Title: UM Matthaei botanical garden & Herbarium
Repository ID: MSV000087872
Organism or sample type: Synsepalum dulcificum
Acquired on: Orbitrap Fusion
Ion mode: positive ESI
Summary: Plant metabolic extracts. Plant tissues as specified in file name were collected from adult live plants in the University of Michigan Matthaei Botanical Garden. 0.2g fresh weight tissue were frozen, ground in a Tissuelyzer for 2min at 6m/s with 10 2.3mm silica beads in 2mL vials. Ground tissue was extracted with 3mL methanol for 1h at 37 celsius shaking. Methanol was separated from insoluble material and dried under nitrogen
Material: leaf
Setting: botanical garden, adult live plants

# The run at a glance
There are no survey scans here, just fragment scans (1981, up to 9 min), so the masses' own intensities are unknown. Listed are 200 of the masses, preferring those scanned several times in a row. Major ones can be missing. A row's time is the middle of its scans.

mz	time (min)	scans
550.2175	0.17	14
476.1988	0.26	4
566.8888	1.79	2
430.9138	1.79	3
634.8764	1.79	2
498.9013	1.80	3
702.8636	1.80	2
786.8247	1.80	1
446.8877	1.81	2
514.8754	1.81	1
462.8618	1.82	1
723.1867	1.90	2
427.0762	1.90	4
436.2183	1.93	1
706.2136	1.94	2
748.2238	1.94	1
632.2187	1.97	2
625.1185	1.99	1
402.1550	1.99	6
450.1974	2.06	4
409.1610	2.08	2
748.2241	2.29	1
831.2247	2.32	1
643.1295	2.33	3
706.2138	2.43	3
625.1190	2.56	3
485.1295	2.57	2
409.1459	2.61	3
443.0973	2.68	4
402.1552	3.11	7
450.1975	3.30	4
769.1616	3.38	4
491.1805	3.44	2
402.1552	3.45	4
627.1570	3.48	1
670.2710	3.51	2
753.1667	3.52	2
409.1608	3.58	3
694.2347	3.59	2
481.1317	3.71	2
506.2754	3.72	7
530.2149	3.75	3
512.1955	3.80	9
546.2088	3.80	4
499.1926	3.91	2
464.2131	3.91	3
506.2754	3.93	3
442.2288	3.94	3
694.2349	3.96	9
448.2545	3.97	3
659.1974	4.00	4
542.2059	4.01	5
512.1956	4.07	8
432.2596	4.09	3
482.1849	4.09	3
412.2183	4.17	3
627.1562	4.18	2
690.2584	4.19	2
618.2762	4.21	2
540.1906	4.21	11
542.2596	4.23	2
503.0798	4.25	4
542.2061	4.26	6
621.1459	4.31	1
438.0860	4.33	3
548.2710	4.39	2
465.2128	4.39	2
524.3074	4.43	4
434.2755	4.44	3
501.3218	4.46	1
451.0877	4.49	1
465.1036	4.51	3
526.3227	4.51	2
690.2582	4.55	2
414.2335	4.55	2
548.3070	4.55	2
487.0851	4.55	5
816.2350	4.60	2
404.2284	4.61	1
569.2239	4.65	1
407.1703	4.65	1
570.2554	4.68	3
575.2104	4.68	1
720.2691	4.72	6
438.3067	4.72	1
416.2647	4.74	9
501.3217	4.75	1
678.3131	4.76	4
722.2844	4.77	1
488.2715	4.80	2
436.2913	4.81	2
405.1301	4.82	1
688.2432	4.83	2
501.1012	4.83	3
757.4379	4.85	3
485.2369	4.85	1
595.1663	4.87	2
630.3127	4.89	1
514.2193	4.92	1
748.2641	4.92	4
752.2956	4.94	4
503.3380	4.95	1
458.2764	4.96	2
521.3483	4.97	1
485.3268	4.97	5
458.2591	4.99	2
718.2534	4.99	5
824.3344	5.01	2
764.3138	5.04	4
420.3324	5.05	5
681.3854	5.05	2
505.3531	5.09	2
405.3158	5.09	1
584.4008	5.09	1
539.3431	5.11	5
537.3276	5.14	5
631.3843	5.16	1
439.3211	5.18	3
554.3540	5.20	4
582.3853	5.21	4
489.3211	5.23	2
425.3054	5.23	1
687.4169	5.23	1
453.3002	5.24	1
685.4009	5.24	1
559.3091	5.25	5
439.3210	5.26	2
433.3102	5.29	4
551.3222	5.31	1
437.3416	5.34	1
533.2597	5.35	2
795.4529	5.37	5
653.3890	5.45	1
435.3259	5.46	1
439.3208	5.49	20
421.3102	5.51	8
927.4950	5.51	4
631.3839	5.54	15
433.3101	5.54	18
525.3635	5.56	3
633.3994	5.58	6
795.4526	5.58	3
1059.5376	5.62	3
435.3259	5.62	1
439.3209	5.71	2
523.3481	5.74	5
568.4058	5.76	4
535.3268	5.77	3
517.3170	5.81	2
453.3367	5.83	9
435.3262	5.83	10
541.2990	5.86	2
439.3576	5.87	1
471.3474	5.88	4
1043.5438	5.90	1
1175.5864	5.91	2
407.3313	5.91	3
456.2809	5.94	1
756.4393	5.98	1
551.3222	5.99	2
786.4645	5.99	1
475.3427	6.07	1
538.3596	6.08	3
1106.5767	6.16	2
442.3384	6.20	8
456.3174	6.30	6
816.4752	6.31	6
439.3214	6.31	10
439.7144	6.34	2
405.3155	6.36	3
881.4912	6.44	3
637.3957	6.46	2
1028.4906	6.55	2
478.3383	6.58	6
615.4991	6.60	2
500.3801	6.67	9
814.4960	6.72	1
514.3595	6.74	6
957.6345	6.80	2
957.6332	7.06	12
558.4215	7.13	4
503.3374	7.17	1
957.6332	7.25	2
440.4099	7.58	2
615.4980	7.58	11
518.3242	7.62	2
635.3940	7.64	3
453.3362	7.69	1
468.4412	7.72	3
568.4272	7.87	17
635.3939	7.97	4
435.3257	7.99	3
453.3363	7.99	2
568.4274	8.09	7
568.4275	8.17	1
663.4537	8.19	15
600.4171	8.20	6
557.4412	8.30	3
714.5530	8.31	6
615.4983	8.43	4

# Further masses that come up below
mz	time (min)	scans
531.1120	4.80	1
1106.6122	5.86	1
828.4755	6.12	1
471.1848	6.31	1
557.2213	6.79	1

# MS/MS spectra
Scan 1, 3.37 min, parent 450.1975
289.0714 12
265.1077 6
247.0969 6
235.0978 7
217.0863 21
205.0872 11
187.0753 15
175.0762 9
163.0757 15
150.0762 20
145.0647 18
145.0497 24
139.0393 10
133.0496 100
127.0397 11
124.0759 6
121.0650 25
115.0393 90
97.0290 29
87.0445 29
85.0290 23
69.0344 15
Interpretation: osmanthuside H, OCC1(O)COC(OCC2OC(OCCc3ccc(O)cc3)C(O)C(O)C2O)C1O or a close isomer (C19H28O11, [M+NH4]+). Likely class: Phenols.
Annotated peaks:
- 69.0344 C4H5O+
- 85.0290 C4H5O2+
- 87.0445 C4H7O2+
- 97.0290 C5H5O2+
- 115.0393 C5H7O3+
- 121.0650 C8H9O+
- 127.0397 C6H7O3+
- 133.0496 C5H9O4+
- 139.0393 C7H7O3+
- 145.0497 C6H9O4+
- 145.0647 C10H9O+
- 150.0762 C5H12NO4+
- 163.0757 C10H11O2+
- 175.0762 C11H11O2+
- 187.0753 C12H11O2+
- 217.0863 C13H13O3+
- 247.0969 C14H15O4+

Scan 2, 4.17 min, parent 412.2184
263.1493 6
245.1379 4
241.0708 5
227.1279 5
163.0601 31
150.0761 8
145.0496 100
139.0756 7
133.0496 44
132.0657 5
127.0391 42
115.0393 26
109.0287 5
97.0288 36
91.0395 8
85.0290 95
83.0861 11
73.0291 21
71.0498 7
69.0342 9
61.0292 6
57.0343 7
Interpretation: 3-Hexenylvicianoside, C17H30O10, [M+NH4]+, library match (level 2). SMILES CCC=CCCOC1OC(COC2OCC(O)C(O)C2O)C(O)C(O)C1O No standard was run, so an isomer is possible. (Lipids and lipid-like molecules > Fatty Acyls).
Annotated peaks:
- 57.0343 C3H5O+
- 61.0292 C2H5O2+
- 69.0342 C4H5O+
- 71.0498 C4H7O+
- 73.0291 C3H5O2+
- 83.0861 C6H11+
- 85.0290 C4H5O2+
- 91.0395 C3H7O3+
- 97.0288 C5H5O2+
- 109.0287 C6H5O2+
- 115.0393 C5H7O3+
- 127.0391 C6H7O3+
- 133.0496 C5H9O4+
- 139.0756 C8H11O2+
- 145.0496 C6H9O4+
- 150.0761 C5H12NO4+
- 163.0601 C6H11O5+
- 245.1379 C12H21O5+ (loss of C5H13NO5)
- 263.1493 C12H23O6+ (loss of C5H11NO4)

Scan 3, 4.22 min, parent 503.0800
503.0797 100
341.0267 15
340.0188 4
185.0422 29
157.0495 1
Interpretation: Tentatively Myricetin-3-O-galactoside, O=c1c(OC2OC(CO)C(O)C(O)C2O)c(-c2cc(O)c(O)c(O)c2)oc2cc(O)cc(O)c12 or a related isomer (C21H20O13, [M+Na]+). Likely class: Flavonoids.
Annotated peaks:
- 185.0422 C6H10NaO5+
- 340.0188 C15H9NaO8+•
- 341.0267 C15H10NaO8+ (loss of C6H10O5)
- 503.0797 C21H20NaO13+ precursor

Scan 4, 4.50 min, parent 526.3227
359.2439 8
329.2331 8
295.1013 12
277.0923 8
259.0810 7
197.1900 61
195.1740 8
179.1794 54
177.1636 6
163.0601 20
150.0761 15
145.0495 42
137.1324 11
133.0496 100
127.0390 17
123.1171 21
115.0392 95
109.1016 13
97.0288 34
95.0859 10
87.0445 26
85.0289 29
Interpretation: Tentatively CC(O)CCC1C(C)CC(OC2OC(COC3OCC(O)(CO)C3O)C(O)C(O)C2O)CC1(C)C or a related isomer (C24H44O11, [M+NH4]+).
Annotated peaks:
- 85.0289 C4H5O2+
- 87.0445 C4H7O2+
- 95.0859 C7H11+
- 97.0288 C5H5O2+
- 109.1016 C8H13+
- 115.0392 C5H7O3+
- 123.1171 C9H15+
- 127.0390 C6H7O3+
- 133.0496 C5H9O4+
- 137.1324 C10H17+
- 145.0495 C6H9O4+
- 150.0761 C5H12NO4+
- 163.0601 C6H11O5+
- 177.1636 C13H21+
- 179.1794 C13H23+
- 195.1740 C13H23O+
- 197.1900 C13H25O+
- 259.0810 C11H15O7+
- 277.0923 C11H17O8+
- 329.2331 C18H33O5+ (loss of C6H15NO6)
- 359.2439 C19H35O6+ (loss of C5H13NO5)

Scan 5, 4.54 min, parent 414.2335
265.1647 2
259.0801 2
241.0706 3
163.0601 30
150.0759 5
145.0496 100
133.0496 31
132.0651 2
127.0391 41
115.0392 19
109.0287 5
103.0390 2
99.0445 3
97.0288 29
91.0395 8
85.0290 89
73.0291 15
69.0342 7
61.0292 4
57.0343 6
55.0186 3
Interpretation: Tentatively hexyl 6-O-pentopyranosylhexopyranoside, CCCCCCOC1OC(COC2OCC(O)C(O)C2O)C(O)C(O)C1O or a related isomer (C17H32O10, [M+NH4]+). Likely class: Fatty Acyls.
Possible structures for C17H32O10 [M+NH4]+ (probability):
- 0.42 hexyl 6-O-pentopyranosylhexopyranoside, CCCCCCOC1OC(COC2OCC(O)C(O)C2O)C(O)C(O)C1O
- 0.09 1-Hexanol arabinosylglucoside, CCCCCCOC1OC(COC2OC(CO)C(O)C2O)C(O)C(O)C1O
- 0.49 other
Annotated peaks:
- 57.0343 C3H5O+
- 61.0292 C2H5O2+
- 69.0342 C4H5O+
- 73.0291 C3H5O2+
- 85.0290 C4H5O2+
- 91.0395 C3H7O3+
- 97.0288 C5H5O2+
- 109.0287 C6H5O2+
- 115.0392 C5H7O3+
- 127.0391 C6H7O3+
- 133.0496 C5H9O4+
- 145.0496 C6H9O4+
- 150.0759 C5H12NO4+
- 163.0601 C6H11O5+

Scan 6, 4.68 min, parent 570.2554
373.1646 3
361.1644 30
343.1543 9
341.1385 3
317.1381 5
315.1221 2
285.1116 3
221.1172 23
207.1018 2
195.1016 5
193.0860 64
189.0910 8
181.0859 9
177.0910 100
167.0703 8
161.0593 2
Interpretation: Tentatively COc1cc(C2Oc3c(OC)cc(CCCO)cc3C2COC2OC(CO)C(O)C(O)C2O)cc(OC)c1O or a related isomer (C27H36O12, [M+NH4]+).
Possible structures for C27H36O12 [M+NH4]+ (probability):
- 0.25 COc1cc(C2Oc3c(OC)cc(CCCO)cc3C2COC2OC(CO)C(O)C(O)C2O)cc(OC)c1O
- 0.75 other
Annotated peaks:
- 167.0703 C9H11O3+
- 177.0910 C11H13O2+
- 181.0859 C10H13O3+
- 189.0910 C12H13O2+
- 193.0860 C11H13O3+
- 195.1016 C11H15O3+
- 221.1172 C13H17O3+
- 317.1381 C18H21O5+
- 343.1543 C20H23O5+
- 361.1644 C20H25O6+

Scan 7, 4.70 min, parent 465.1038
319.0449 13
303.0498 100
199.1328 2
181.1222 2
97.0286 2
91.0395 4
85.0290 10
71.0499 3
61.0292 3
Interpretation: Putatively Hyperoside (C21H20O12, [M+H]+): O=c1c(OC2OC(CO)C(O)C(O)C2O)c(-c2ccc(O)c(O)c2)oc2cc(O)cc(O)c12 Ambiguous: Isoquercitroside (O=c1c(OC2OC(C(O)CO)C(O)C2O)c(-c2ccc(O)c(O)c2)oc2cc(O)cc(O)c12) fits too.
Annotated peaks:
- 61.0292 C2H5O2+
- 85.0290 C4H5O2+
- 91.0395 C3H7O3+
- 97.0286 C5H5O2+
- 303.0498 C15H11O7+ (loss of C6H10O5)

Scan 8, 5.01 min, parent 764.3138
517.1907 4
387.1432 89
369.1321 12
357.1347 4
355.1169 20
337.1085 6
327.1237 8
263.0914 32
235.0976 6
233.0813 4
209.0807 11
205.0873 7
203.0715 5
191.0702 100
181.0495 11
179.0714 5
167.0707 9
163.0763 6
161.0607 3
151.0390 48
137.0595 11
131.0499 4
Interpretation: Tentatively COc1cc(C2OC(c3cc(OC)c(OC(CO)C(O)c4ccc(OC5OC(CO)C(O)C(O)C5O)c(OC)c4)c(OC)c3)C3COCC23)ccc1O or a related isomer (C37H46O16, [M+NH4]+). Likely class: Lignan glycosides.
Annotated peaks:
- 131.0499 C9H7O+
- 137.0595 C8H9O2+
- 151.0390 C8H7O3+
- 163.0763 C10H11O2+
- 167.0707 C9H11O3+
- 179.0714 C10H11O3+
- 181.0495 C9H9O4+
- 191.0702 C11H11O3+
- 203.0715 C12H11O3+
- 209.0807 C11H13O4+
- 235.0976 C13H15O4+
- 263.0914 C14H15O5+
- 327.1237 C19H19O5+
- 337.1085 C20H17O5+
- 355.1169 C20H19O6+
- 357.1347 C20H21O6+
- 387.1432 C21H23O7+
- 517.1907 C23H33O13+

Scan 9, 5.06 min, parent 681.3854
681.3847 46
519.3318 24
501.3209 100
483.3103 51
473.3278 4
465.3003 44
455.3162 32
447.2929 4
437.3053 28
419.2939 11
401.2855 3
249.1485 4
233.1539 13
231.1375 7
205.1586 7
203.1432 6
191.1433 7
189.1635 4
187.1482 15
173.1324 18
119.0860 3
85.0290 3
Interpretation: Tentatively CC1(C)CCC2(C(=O)OC3OC(CO)C(O)C(O)C3O)CCC3(C)C(=CC(=O)C4C5(C)CC(O)C(O)C(C)(CO)C5CCC43C)C2C1O or a related isomer (C36H56O12, [M+H]+).
Possible structures for C36H56O12 [M+H]+ (probability):
- 0.28 CC1(C)CCC2(C(=O)OC3OC(CO)C(O)C(O)C3O)CCC3(C)C(=CC(=O)C4C5(C)CC(O)C(O)C(C)(CO)C5CCC43C)C2C1O
- 0.04 Suavissimoside R1, CC1CCC2(C(=O)OC3OC(CO)C(O)C(O)C3O)CCC3(C)C(=CCC4C5(C)CC(O)C(O)C(C)(C(=O)O)C5CCC43C)C2C1(C)O
- 0.68 other
Annotated peaks:
- 173.1324 C13H17+
- 187.1482 C14H19+
- 189.1635 C14H21+
- 191.1433 C13H19O+
- 203.1432 C14H19O+
- 205.1586 C14H21O+
- 231.1375 C15H19O2+
- 233.1539 C15H21O2+
- 437.3053 C29H41O3+
- 455.3162 C29H43O4+
- 483.3103 C30H43O5+ (loss of C6H14O7)
- 501.3209 C30H45O6+ (loss of C6H12O6)
- 519.3318 C30H47O7+ (loss of C6H10O5)
- 681.3847 C36H57O12+ precursor

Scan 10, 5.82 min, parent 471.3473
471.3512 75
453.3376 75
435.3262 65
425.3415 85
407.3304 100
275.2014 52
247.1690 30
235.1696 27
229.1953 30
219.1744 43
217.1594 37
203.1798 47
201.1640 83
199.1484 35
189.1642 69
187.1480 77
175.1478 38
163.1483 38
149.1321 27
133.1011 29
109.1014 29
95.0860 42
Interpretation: Neutral formula C30H48O5 ([M+H-H2O]+); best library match Asiatic Acid, SMILES CC1CCC2(C(=O)O)CCC3(C)C(=CCC4C5(C)CC(O)C(O)C(C)(CO)C5CCC43C)C2C1C.
Annotated peaks:
- 95.0860 C7H11+
- 109.1014 C8H13+
- 133.1011 C10H13+
- 149.1321 C11H17+
- 163.1483 C12H19+
- 175.1478 C13H19+
- 187.1480 C14H19+
- 189.1642 C14H21+
- 199.1484 C15H19+
- 201.1640 C15H21+
- 203.1798 C15H23+
- 219.1744 C15H23O+
- 235.1696 C15H23O2+
- 247.1690 C16H23O2+
- 275.2014 C18H27O2+ (loss of C12H20O2)
- 407.3304 C29H43O+ (loss of CH2O2 + H2O)
- 425.3415 C29H45O2+ (loss of CH2O2)
- 435.3262 C30H43O2+ (loss of 2 H2O)
- 453.3376 C30H45O3+ (loss of H2O)
- 471.3512 C30H47O4+ precursor

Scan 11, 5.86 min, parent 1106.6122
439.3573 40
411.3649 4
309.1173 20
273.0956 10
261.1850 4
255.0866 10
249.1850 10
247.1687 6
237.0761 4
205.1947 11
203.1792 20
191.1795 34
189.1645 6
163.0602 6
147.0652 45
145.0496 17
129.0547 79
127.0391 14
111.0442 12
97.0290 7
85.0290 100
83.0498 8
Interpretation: Tentatively CC1OC(OC2C(OC3C(OC4CCC5(C)C(CCC6(C)C5CC=C5C7CC(C)(C)CC(O)C7(C)CCC56C)C4(C)C)OC(C(=O)O)C(O)C3O)OC(CO)C(O)C2OC2OC(CO)C(O)C(O)C2O)C(O)C(O)C1O or a related isomer (C54H88O22, [M+NH4]+). Likely class: Prenol lipids.
Annotated peaks:
- 83.0498 C5H7O+
- 85.0290 C4H5O2+
- 97.0290 C5H5O2+
- 111.0442 C6H7O2+
- 127.0391 C6H7O3+
- 129.0547 C6H9O3+
- 145.0496 C6H9O4+
- 147.0652 C6H11O4+
- 163.0602 C6H11O5+
- 189.1645 C14H21+
- 191.1795 C14H23+
- 203.1792 C15H23+
- 205.1947 C15H25+
- 247.1687 C16H23O2+
- 249.1850 C16H25O2+
- 255.0866 C12H15O6+
- 261.1850 C17H25O2+
- 309.1173 C12H21O9+
- 439.3573 C30H47O2+

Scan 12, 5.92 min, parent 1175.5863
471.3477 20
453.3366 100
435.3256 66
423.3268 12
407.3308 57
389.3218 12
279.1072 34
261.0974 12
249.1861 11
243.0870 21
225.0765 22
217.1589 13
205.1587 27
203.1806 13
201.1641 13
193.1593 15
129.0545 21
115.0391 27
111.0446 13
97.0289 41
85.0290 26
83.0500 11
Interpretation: Tentatively CC1OC(OC2C(OC(=O)C34CCC(C)(C)CC3C3=CCC5C6(C)CC(O)C(OC7OC(CO)C(O)C(O)C7O)C(C)(CO)C6CCC5(C)C3(C)CC4)OCC(O)C2OC2OCC(O)C(O)C2O)C(O)C(O)C1OC1OCC(O)C(O)C1O or a related isomer (C57H92O26, [M+H-H2O]+). Likely class: Prenol lipids.
Annotated peaks:
- 83.0500 C5H7O+
- 85.0290 C4H5O2+
- 97.0289 C5H5O2+
- 111.0446 C6H7O2+
- 115.0391 C5H7O3+
- 129.0545 C6H9O3+
- 193.1593 C13H21O+
- 201.1641 C15H21+
- 203.1806 C15H23+
- 205.1587 C14H21O+
- 217.1589 C15H21O+
- 225.0765 C11H13O5+
- 243.0870 C11H15O6+
- 249.1861 C16H25O2+
- 261.0974 C11H17O7+
- 279.1072 C11H19O8+
- 389.3218 C29H41+
- 407.3308 C29H43O+
- 423.3268 C29H43O2+
- 435.3256 C30H43O2+
- 453.3366 C30H45O3+
- 471.3477 C30H47O4+

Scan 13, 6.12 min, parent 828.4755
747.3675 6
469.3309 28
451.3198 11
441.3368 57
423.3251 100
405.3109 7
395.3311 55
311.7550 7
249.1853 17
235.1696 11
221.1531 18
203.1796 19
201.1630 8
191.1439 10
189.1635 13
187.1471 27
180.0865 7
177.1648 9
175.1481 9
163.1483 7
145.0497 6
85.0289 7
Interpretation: Tentatively Dianoside A, CC1(C)CCC2(C(=O)OC3OC(CO)C(O)C(O)C3O)CCC3(C)C(=CCC4C5(C)CCC(OC6OC(CO)C(O)C(O)C6O)C(C)(C(=O)O)C5CCC43C)C2C1 or a related isomer (C42H66O15, [M+NH4]+).
Annotated peaks:
- 85.0289 C4H5O2+
- 145.0497 C6H9O4+
- 163.1483 C12H19+
- 175.1481 C13H19+
- 177.1648 C13H21+
- 180.0865 C6H14NO5+
- 189.1635 C14H21+
- 191.1439 C13H19O+
- 201.1630 C15H21+
- 203.1796 C15H23+
- 221.1531 C14H21O2+
- 235.1696 C15H23O2+
- 249.1853 C16H25O2+
- 395.3311 C28H43O+
- 423.3251 C29H43O2+
- 441.3368 C29H45O3+
- 451.3198 C30H43O3+
- 469.3309 C30H45O4+

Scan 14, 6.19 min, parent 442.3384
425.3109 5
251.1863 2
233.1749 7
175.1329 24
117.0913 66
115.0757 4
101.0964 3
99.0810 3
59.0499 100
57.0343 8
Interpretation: Likely PPG (7), CC(O)COC(C)COC(C)COC(C)COC(C)COC(C)COC(C)CO (C21H44O8, [M+NH4]+). Likely class: Organooxygen compounds.
Possible structures for C21H44O8 [M+NH4]+ (probability):
- 0.86 PPG (7), CC(O)COC(C)COC(C)COC(C)COC(C)COC(C)COC(C)CO
- 0.03 CC(O)COCC(C)OCC(C)OCC(C)OCC(C)OCC(C)OCC(C)O
- 0.11 other
Annotated peaks:
- 57.0343 C3H5O+
- 59.0499 C3H7O+
- 117.0913 C6H13O2+
- 175.1329 C9H19O3+
- 233.1749 C12H25O4+
- 425.3109 C21H45O8+ (loss of NH3)

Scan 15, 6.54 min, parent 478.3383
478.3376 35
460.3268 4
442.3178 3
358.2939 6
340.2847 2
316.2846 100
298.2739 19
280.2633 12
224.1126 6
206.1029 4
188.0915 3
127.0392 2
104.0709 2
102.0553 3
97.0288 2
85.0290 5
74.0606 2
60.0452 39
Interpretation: Tentatively the lipid HexCer 18:0;O2 (C24H47NO8, [M+H]+).
Annotated peaks:
- 60.0452 C2H6NO+
- 85.0290 C4H5O2+
- 224.1126 C8H18NO6+
- 280.2633 C18H34NO+ (loss of C6H14O7)
- 298.2739 C18H36NO2+ (loss of C6H12O6)
- 316.2846 C18H38NO3+ (loss of C6H10O5)
- 478.3376 C24H48NO8+ precursor

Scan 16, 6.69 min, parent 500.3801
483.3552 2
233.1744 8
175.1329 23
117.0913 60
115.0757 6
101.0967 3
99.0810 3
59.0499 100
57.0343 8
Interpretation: Likely PPG (8), CC(O)COC(C)COC(C)COC(C)COC(C)COC(C)COC(C)COC(C)CO (C24H50O9, [M+NH4]+). Likely class: Organooxygen compounds.
Possible structures for C24H50O9 [M+NH4]+ (probability):
- 0.72 PPG (8), CC(O)COC(C)COC(C)COC(C)COC(C)COC(C)COC(C)COC(C)CO
- 0.06 CC(O)COC(C)COC(C)COC(C)COCC(C)OCC(C)OCC(C)OCC(C)O
- 0.22 other
Annotated peaks:
- 57.0343 C3H5O+
- 59.0499 C3H7O+
- 115.0757 C6H11O2+
- 117.0913 C6H13O2+
- 175.1329 C9H19O3+
- 233.1744 C12H25O4+

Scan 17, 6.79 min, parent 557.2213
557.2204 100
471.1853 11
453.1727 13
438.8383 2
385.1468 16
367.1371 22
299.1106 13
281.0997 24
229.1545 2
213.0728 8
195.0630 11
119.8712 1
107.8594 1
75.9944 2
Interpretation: Likely CC(O)CC(=O)OC(C)CC(=O)OC(C)CC(=O)OC(C)CC(=O)OC(C)CC(=O)OC(C)CC(=O)O (C24H38O13, [M+Na]+). Likely class: Carboxylic acids and derivatives.
Possible structures for C24H38O13 [M+Na]+ (probability):
- 0.79 CC(O)CC(=O)OC(C)CC(=O)OC(C)CC(=O)OC(C)CC(=O)OC(C)CC(=O)OC(C)CC(=O)O
- 0.21 other
Annotated peaks:
- 195.0630 C8H12NaO4+
- 213.0728 C8H14NaO5+
- 281.0997 C12H18NaO6+
- 299.1106 C12H20NaO7+
- 367.1371 C16H24NaO8+ (loss of C8H14O5)
- 385.1468 C16H26NaO9+ (loss of C8H12O4)
- 453.1727 C20H30NaO10+ (loss of C4H8O3)
- 557.2204 C24H38NaO13+ precursor

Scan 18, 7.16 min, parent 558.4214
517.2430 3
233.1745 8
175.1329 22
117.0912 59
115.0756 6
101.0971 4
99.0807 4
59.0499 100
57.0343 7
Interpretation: PPG (9), CC(O)COC(C)COC(C)COC(C)COC(C)COC(C)COC(C)COC(C)COC(C)CO; C27H56O10, [M+NH4]+. No standard was run. Likely class: Organooxygen compounds.
Possible structures for C27H56O10 [M+NH4]+ (probability):
- 0.97 PPG (9), CC(O)COC(C)COC(C)COC(C)COC(C)COC(C)COC(C)COC(C)COC(C)CO
- 0.03 other
Annotated peaks:
- 57.0343 C3H5O+
- 59.0499 C3H7O+
- 115.0756 C6H11O2+
- 117.0912 C6H13O2+
- 175.1329 C9H19O3+
- 233.1745 C12H25O4+

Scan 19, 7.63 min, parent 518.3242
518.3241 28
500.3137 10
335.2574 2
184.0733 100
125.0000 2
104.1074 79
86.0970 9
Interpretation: Level 3: LPC 18:3 | C26H48NO7P | [M+H]+.
Annotated peaks:
- 86.0970 C5H12N+
- 104.1074 C5H14NO+
- 184.0733 C5H15NO4P+
- 500.3137 C26H47NO6P+ (loss of H2O)
- 518.3241 C26H49NO7P+ precursor

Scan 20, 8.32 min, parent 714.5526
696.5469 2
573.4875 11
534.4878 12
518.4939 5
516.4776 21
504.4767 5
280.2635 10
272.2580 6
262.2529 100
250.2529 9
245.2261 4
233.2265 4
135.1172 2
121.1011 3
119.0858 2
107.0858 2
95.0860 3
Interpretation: Tentatively the lipid HexCer 34:2;O3 (C40H75NO9, [M+H]+).
Annotated peaks:
- 233.2265 C17H29+
- 245.2261 C18H29+
- 250.2529 C17H32N+
- 262.2529 C18H32N+
- 272.2580 C16H34NO2+
- 280.2635 C18H34NO+
- 504.4767 C33H62NO2+
- 516.4776 C34H62NO2+ (loss of C6H14O7)
- 518.4939 C34H64NO2+ (loss of C6H12O7)
- 534.4878 C34H64NO3+ (loss of C6H12O6)
- 573.4875 C37H65O4+

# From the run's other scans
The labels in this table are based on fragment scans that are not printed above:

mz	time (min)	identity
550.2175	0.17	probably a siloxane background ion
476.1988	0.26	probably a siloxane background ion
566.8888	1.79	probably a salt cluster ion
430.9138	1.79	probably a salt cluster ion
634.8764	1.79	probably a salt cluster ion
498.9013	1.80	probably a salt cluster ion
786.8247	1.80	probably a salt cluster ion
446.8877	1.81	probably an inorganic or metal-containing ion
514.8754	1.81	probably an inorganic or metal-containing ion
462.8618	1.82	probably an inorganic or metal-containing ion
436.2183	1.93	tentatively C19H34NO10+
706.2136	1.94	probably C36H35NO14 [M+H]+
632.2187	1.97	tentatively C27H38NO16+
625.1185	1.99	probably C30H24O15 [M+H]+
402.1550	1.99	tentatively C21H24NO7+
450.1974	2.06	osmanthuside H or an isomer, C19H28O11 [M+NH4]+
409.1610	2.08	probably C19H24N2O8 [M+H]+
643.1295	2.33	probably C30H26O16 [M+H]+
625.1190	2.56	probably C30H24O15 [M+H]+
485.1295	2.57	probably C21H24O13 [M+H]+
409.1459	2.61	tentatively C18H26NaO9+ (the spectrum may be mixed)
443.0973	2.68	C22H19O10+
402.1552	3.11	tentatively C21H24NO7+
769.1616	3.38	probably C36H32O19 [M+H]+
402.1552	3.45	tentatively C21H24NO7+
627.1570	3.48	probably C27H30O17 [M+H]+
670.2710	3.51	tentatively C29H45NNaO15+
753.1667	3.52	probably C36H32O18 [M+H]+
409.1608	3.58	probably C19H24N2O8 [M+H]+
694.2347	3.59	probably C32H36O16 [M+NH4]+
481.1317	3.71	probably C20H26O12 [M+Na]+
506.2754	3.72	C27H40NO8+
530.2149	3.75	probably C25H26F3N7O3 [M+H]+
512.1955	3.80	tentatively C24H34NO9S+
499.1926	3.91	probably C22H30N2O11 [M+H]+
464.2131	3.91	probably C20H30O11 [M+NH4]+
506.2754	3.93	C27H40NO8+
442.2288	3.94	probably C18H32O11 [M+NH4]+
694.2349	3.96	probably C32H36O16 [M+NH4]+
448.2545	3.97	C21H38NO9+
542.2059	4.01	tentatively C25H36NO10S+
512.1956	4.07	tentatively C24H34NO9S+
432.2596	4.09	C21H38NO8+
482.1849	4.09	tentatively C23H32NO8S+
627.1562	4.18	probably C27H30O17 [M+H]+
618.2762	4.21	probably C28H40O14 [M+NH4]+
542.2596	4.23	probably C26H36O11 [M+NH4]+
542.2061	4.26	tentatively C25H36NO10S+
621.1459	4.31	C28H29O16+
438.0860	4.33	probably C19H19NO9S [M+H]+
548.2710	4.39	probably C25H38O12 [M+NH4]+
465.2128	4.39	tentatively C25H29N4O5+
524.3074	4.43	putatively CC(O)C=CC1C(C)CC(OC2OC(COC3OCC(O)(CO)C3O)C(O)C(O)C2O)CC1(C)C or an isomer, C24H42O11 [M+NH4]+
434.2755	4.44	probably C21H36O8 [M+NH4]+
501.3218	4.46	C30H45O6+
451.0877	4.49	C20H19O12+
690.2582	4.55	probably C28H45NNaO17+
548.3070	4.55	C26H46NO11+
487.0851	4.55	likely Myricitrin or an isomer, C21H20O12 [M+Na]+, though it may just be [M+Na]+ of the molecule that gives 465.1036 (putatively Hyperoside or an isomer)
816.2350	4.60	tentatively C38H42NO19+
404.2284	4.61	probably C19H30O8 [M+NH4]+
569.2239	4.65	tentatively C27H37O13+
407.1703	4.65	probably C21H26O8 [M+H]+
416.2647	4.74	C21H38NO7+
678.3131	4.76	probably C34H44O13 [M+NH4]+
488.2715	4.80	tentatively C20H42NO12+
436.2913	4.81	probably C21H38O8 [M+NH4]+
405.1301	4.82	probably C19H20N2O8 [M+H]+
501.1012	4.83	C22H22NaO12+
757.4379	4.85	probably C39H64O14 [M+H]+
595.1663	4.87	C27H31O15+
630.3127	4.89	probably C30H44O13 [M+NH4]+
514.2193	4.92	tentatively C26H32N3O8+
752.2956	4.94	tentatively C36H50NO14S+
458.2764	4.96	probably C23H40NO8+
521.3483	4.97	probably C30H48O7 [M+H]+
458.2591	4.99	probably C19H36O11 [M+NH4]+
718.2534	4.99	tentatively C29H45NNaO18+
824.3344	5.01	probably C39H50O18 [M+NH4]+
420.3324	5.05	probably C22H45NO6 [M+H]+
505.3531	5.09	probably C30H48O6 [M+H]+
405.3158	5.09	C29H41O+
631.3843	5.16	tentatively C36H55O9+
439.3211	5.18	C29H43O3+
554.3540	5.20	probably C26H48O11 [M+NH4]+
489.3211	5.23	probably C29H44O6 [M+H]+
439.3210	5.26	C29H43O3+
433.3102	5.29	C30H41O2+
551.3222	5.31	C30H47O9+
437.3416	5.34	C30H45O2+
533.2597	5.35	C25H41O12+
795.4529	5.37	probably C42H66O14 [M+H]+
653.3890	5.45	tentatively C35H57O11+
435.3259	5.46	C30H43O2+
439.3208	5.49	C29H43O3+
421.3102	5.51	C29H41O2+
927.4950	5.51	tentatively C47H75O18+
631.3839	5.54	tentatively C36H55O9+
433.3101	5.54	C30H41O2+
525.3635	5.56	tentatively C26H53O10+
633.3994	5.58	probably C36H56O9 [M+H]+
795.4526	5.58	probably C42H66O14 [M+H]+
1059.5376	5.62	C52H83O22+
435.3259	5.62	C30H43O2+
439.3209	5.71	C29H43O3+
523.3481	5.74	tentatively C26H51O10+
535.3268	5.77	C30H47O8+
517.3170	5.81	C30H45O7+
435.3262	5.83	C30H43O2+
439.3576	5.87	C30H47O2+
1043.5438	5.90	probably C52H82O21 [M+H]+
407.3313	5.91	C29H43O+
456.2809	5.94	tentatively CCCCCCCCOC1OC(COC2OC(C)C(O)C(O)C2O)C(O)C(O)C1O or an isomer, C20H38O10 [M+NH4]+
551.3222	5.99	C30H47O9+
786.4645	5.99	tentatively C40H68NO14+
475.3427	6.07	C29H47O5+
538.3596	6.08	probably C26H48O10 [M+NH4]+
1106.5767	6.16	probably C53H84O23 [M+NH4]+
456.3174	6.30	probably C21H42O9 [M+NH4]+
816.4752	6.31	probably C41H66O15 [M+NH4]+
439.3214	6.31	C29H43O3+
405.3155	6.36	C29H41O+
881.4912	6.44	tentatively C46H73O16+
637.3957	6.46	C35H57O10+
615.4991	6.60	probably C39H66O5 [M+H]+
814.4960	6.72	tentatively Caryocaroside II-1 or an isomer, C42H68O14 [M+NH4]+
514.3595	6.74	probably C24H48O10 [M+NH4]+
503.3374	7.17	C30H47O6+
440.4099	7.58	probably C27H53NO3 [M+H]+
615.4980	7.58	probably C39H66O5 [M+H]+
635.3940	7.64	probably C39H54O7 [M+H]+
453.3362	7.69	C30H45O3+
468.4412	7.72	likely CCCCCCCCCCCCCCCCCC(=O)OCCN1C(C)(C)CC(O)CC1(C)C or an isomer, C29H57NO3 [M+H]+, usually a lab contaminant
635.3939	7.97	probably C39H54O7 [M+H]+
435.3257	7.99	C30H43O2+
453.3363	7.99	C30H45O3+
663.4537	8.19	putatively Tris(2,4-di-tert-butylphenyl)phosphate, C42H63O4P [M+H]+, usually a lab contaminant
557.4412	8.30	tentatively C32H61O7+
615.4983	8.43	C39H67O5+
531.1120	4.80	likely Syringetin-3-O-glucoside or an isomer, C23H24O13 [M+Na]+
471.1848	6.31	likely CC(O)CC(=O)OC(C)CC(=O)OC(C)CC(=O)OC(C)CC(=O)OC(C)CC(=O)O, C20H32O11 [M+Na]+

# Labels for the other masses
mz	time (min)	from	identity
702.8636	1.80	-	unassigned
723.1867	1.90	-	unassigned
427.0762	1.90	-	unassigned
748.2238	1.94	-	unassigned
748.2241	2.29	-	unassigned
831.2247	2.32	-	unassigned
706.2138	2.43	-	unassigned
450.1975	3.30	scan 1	osmanthuside H or an isomer, C19H28O11 [M+NH4]+
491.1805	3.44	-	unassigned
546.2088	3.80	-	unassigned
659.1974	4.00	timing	probably [M+H-H2O]+ of the molecule that gives 694.2349 (C32H36O16)
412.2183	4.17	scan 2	putatively 3-Hexenylvicianoside or an isomer, C17H30O10 [M+NH4]+
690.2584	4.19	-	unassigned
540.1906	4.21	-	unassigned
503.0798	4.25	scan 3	tentatively Myricetin-3-O-galactoside or an isomer, C21H20O13 [M+Na]+
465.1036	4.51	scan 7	putatively Hyperoside or an isomer, C21H20O12 [M+H]+
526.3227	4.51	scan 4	tentatively CC(O)CCC1C(C)CC(OC2OC(COC3OCC(O)(CO)C3O)C(O)C(O)C2O)CC1(C)C or an isomer, C24H44O11 [M+NH4]+
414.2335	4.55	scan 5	tentatively hexyl 6-O-pentopyranosylhexopyranoside or an isomer, C17H32O10 [M+NH4]+
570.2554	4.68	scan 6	tentatively COc1cc(C2Oc3c(OC)cc(CCCO)cc3C2COC2OC(CO)C(O)C(O)C2O)cc(OC)c1O or an isomer, C27H36O12 [M+NH4]+
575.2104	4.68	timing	probably [M+Na]+ of the molecule that gives 570.2554 (C27H36O12)
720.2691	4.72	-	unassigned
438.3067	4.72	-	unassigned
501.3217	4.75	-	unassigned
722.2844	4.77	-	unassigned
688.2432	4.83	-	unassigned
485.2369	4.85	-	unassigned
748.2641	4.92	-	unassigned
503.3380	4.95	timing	probably [M+H-H2O]+ of the molecule that gives 521.3483 (C30H48O7)
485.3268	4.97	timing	probably [M+H-2H2O]+ of the molecule that gives 521.3483 (C30H48O7)
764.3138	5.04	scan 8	tentatively COc1cc(C2OC(c3cc(OC)c(OC(CO)C(O)c4ccc(OC5OC(CO)C(O)C(O)C5O)c(OC)c4)c(OC)c3)C3COCC23)ccc1O or an isomer, C37H46O16 [M+NH4]+
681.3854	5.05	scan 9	tentatively CC1(C)CCC2(C(=O)OC3OC(CO)C(O)C(O)C3O)CCC3(C)C(=CC(=O)C4C5(C)CC(O)C(O)C(C)(CO)C5CCC43C)C2C1O or an isomer, C36H56O12 [M+H]+
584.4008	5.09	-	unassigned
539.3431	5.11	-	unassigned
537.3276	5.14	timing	probably [M+H]+ of the molecule that gives 554.3540 (C26H48O11)
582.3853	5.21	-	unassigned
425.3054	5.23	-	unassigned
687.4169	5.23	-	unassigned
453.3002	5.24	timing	probably [M+H-2H2O]+ of the molecule that gives 489.3211 (C29H44O6)
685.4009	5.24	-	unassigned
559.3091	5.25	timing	probably [M+Na]+ of the molecule that gives 554.3540 (C26H48O11)
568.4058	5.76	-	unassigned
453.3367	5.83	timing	probably [M+H-2H2O]+ of the molecule that gives 471.3474 (putatively Asiatic Acid)
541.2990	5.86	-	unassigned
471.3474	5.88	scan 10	putatively Asiatic Acid, C30H48O5 [M+H-H2O]+
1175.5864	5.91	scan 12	tentatively CC1OC(OC2C(OC(=O)C34CCC(C)(C)CC3C3=CCC5C6(C)CC(O)C(OC7OC(CO)C(O)C(O)C7O)C(C)(CO)C6CCC5(C)C3(C)CC4)OCC(O)C2OC2OCC(O)C(O)C2O)C(O)C(O)C1OC1OCC(O)C(O)C1O or an isomer, C57H92O26 [M+H-H2O]+
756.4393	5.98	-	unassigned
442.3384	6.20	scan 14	likely PPG (7), C21H44O8 [M+NH4]+, usually a lab contaminant
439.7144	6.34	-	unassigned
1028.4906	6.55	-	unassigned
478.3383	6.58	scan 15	tentatively HexCer 18:0;O2, C24H47NO8 [M+H]+
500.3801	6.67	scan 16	likely PPG (8), C24H50O9 [M+NH4]+, usually a lab contaminant
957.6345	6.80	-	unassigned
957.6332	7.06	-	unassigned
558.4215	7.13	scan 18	PPG (9), C27H56O10 [M+NH4]+, usually a lab contaminant
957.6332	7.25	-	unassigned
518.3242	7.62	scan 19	LPC 18:3, C26H48NO7P [M+H]+
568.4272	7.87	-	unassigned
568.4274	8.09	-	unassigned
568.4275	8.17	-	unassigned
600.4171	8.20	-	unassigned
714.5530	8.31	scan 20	tentatively HexCer 34:2;O3, C40H75NO9 [M+H]+
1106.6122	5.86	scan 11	tentatively CC1OC(OC2C(OC3C(OC4CCC5(C)C(CCC6(C)C5CC=C5C7CC(C)(C)CC(O)C7(C)CCC56C)C4(C)C)OC(C(=O)O)C(O)C3O)OC(CO)C(O)C2OC2OC(CO)C(O)C(O)C2O)C(O)C(O)C1O or an isomer, C54H88O22 [M+NH4]+
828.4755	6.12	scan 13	tentatively Dianoside A or an isomer, C42H66O15 [M+NH4]+
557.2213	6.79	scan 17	likely CC(O)CC(=O)OC(C)CC(=O)OC(C)CC(=O)OC(C)CC(=O)OC(C)CC(=O)OC(C)CC(=O)O, C24H38O13 [M+Na]+, usually a lab contaminant

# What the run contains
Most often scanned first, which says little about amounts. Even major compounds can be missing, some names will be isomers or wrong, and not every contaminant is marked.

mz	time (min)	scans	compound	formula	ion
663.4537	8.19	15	putatively Tris(2,4-di-tert-butylphenyl)phosphate, usually a lab contaminant	C42H63O4P	[M+H]+
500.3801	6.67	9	likely PPG (8), usually a lab contaminant	C24H50O9	[M+NH4]+
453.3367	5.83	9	putatively Asiatic Acid	C30H48O5	probably [M+H-2H2O]+
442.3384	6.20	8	likely PPG (7), usually a lab contaminant	C21H44O8	[M+NH4]+
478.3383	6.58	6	tentatively HexCer 18:0;O2	C24H47NO8	[M+H]+
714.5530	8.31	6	tentatively HexCer 34:2;O3	C40H75NO9	[M+H]+
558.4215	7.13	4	PPG (9), usually a lab contaminant	C27H56O10	[M+NH4]+
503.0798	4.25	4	tentatively Myricetin-3-O-galactoside or an isomer	C21H20O13	[M+Na]+
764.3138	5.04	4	tentatively COc1cc(C2OC(c3cc(OC)c(OC(CO)C(O)c4ccc(OC5OC(CO)C(O)C(O)C5O)c(OC)c4)c(OC)c3)C3COCC23)ccc1O or an isomer	C37H46O16	[M+NH4]+
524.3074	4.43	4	putatively CC(O)C=CC1C(C)CC(OC2OC(COC3OCC(O)(CO)C3O)C(O)C(O)C2O)CC1(C)C or an isomer	C24H42O11	[M+NH4]+
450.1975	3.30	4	osmanthuside H or an isomer	C19H28O11	[M+NH4]+
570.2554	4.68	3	tentatively COc1cc(C2Oc3c(OC)cc(CCCO)cc3C2COC2OC(CO)C(O)C(O)C2O)cc(OC)c1O or an isomer	C27H36O12	[M+NH4]+
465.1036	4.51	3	putatively Hyperoside or an isomer	C21H20O12	[M+H]+
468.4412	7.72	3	likely CCCCCCCCCCCCCCCCCC(=O)OCCN1C(C)(C)CC(O)CC1(C)C or an isomer, usually a lab contaminant	C29H57NO3	[M+H]+
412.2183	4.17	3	putatively 3-Hexenylvicianoside or an isomer	C17H30O10	[M+NH4]+
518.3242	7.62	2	LPC 18:3	C26H48NO7P	[M+H]+
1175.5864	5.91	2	tentatively CC1OC(OC2C(OC(=O)C34CCC(C)(C)CC3C3=CCC5C6(C)CC(O)C(OC7OC(CO)C(O)C(O)C7O)C(C)(CO)C6CCC5(C)C3(C)CC4)OCC(O)C2OC2OCC(O)C(O)C2O)C(O)C(O)C1OC1OCC(O)C(O)C1O or an isomer	C57H92O26	[M+H-H2O]+
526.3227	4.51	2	tentatively CC(O)CCC1C(C)CC(OC2OC(COC3OCC(O)(CO)C3O)C(O)C(O)C2O)CC1(C)C or an isomer	C24H44O11	[M+NH4]+
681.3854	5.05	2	tentatively CC1(C)CCC2(C(=O)OC3OC(CO)C(O)C(O)C3O)CCC3(C)C(=CC(=O)C4C5(C)CC(O)C(O)C(C)(CO)C5CCC43C)C2C1O or an isomer	C36H56O12	[M+H]+
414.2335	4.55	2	tentatively hexyl 6-O-pentopyranosylhexopyranoside or an isomer	C17H32O10	[M+NH4]+
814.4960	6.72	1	tentatively Caryocaroside II-1 or an isomer	C42H68O14	[M+NH4]+
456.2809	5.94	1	tentatively CCCCCCCCOC1OC(COC2OC(C)C(O)C(O)C2O)C(O)C(O)C1O or an isomer	C20H38O10	[M+NH4]+
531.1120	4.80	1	likely Syringetin-3-O-glucoside or an isomer	C23H24O13	[M+Na]+
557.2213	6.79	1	likely CC(O)CC(=O)OC(C)CC(=O)OC(C)CC(=O)OC(C)CC(=O)OC(C)CC(=O)OC(C)CC(=O)O, usually a lab contaminant	C24H38O13	[M+Na]+
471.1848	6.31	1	likely CC(O)CC(=O)OC(C)CC(=O)OC(C)CC(=O)OC(C)CC(=O)OC(C)CC(=O)O	C20H32O11	[M+Na]+
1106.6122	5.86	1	tentatively CC1OC(OC2C(OC3C(OC4CCC5(C)C(CCC6(C)C5CC=C5C7CC(C)(C)CC(O)C7(C)CCC56C)C4(C)C)OC(C(=O)O)C(O)C3O)OC(CO)C(O)C2OC2OC(CO)C(O)C(O)C2O)C(O)C(O)C1O or an isomer	C54H88O22	[M+NH4]+
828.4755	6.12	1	tentatively Dianoside A or an isomer	C42H66O15	[M+NH4]+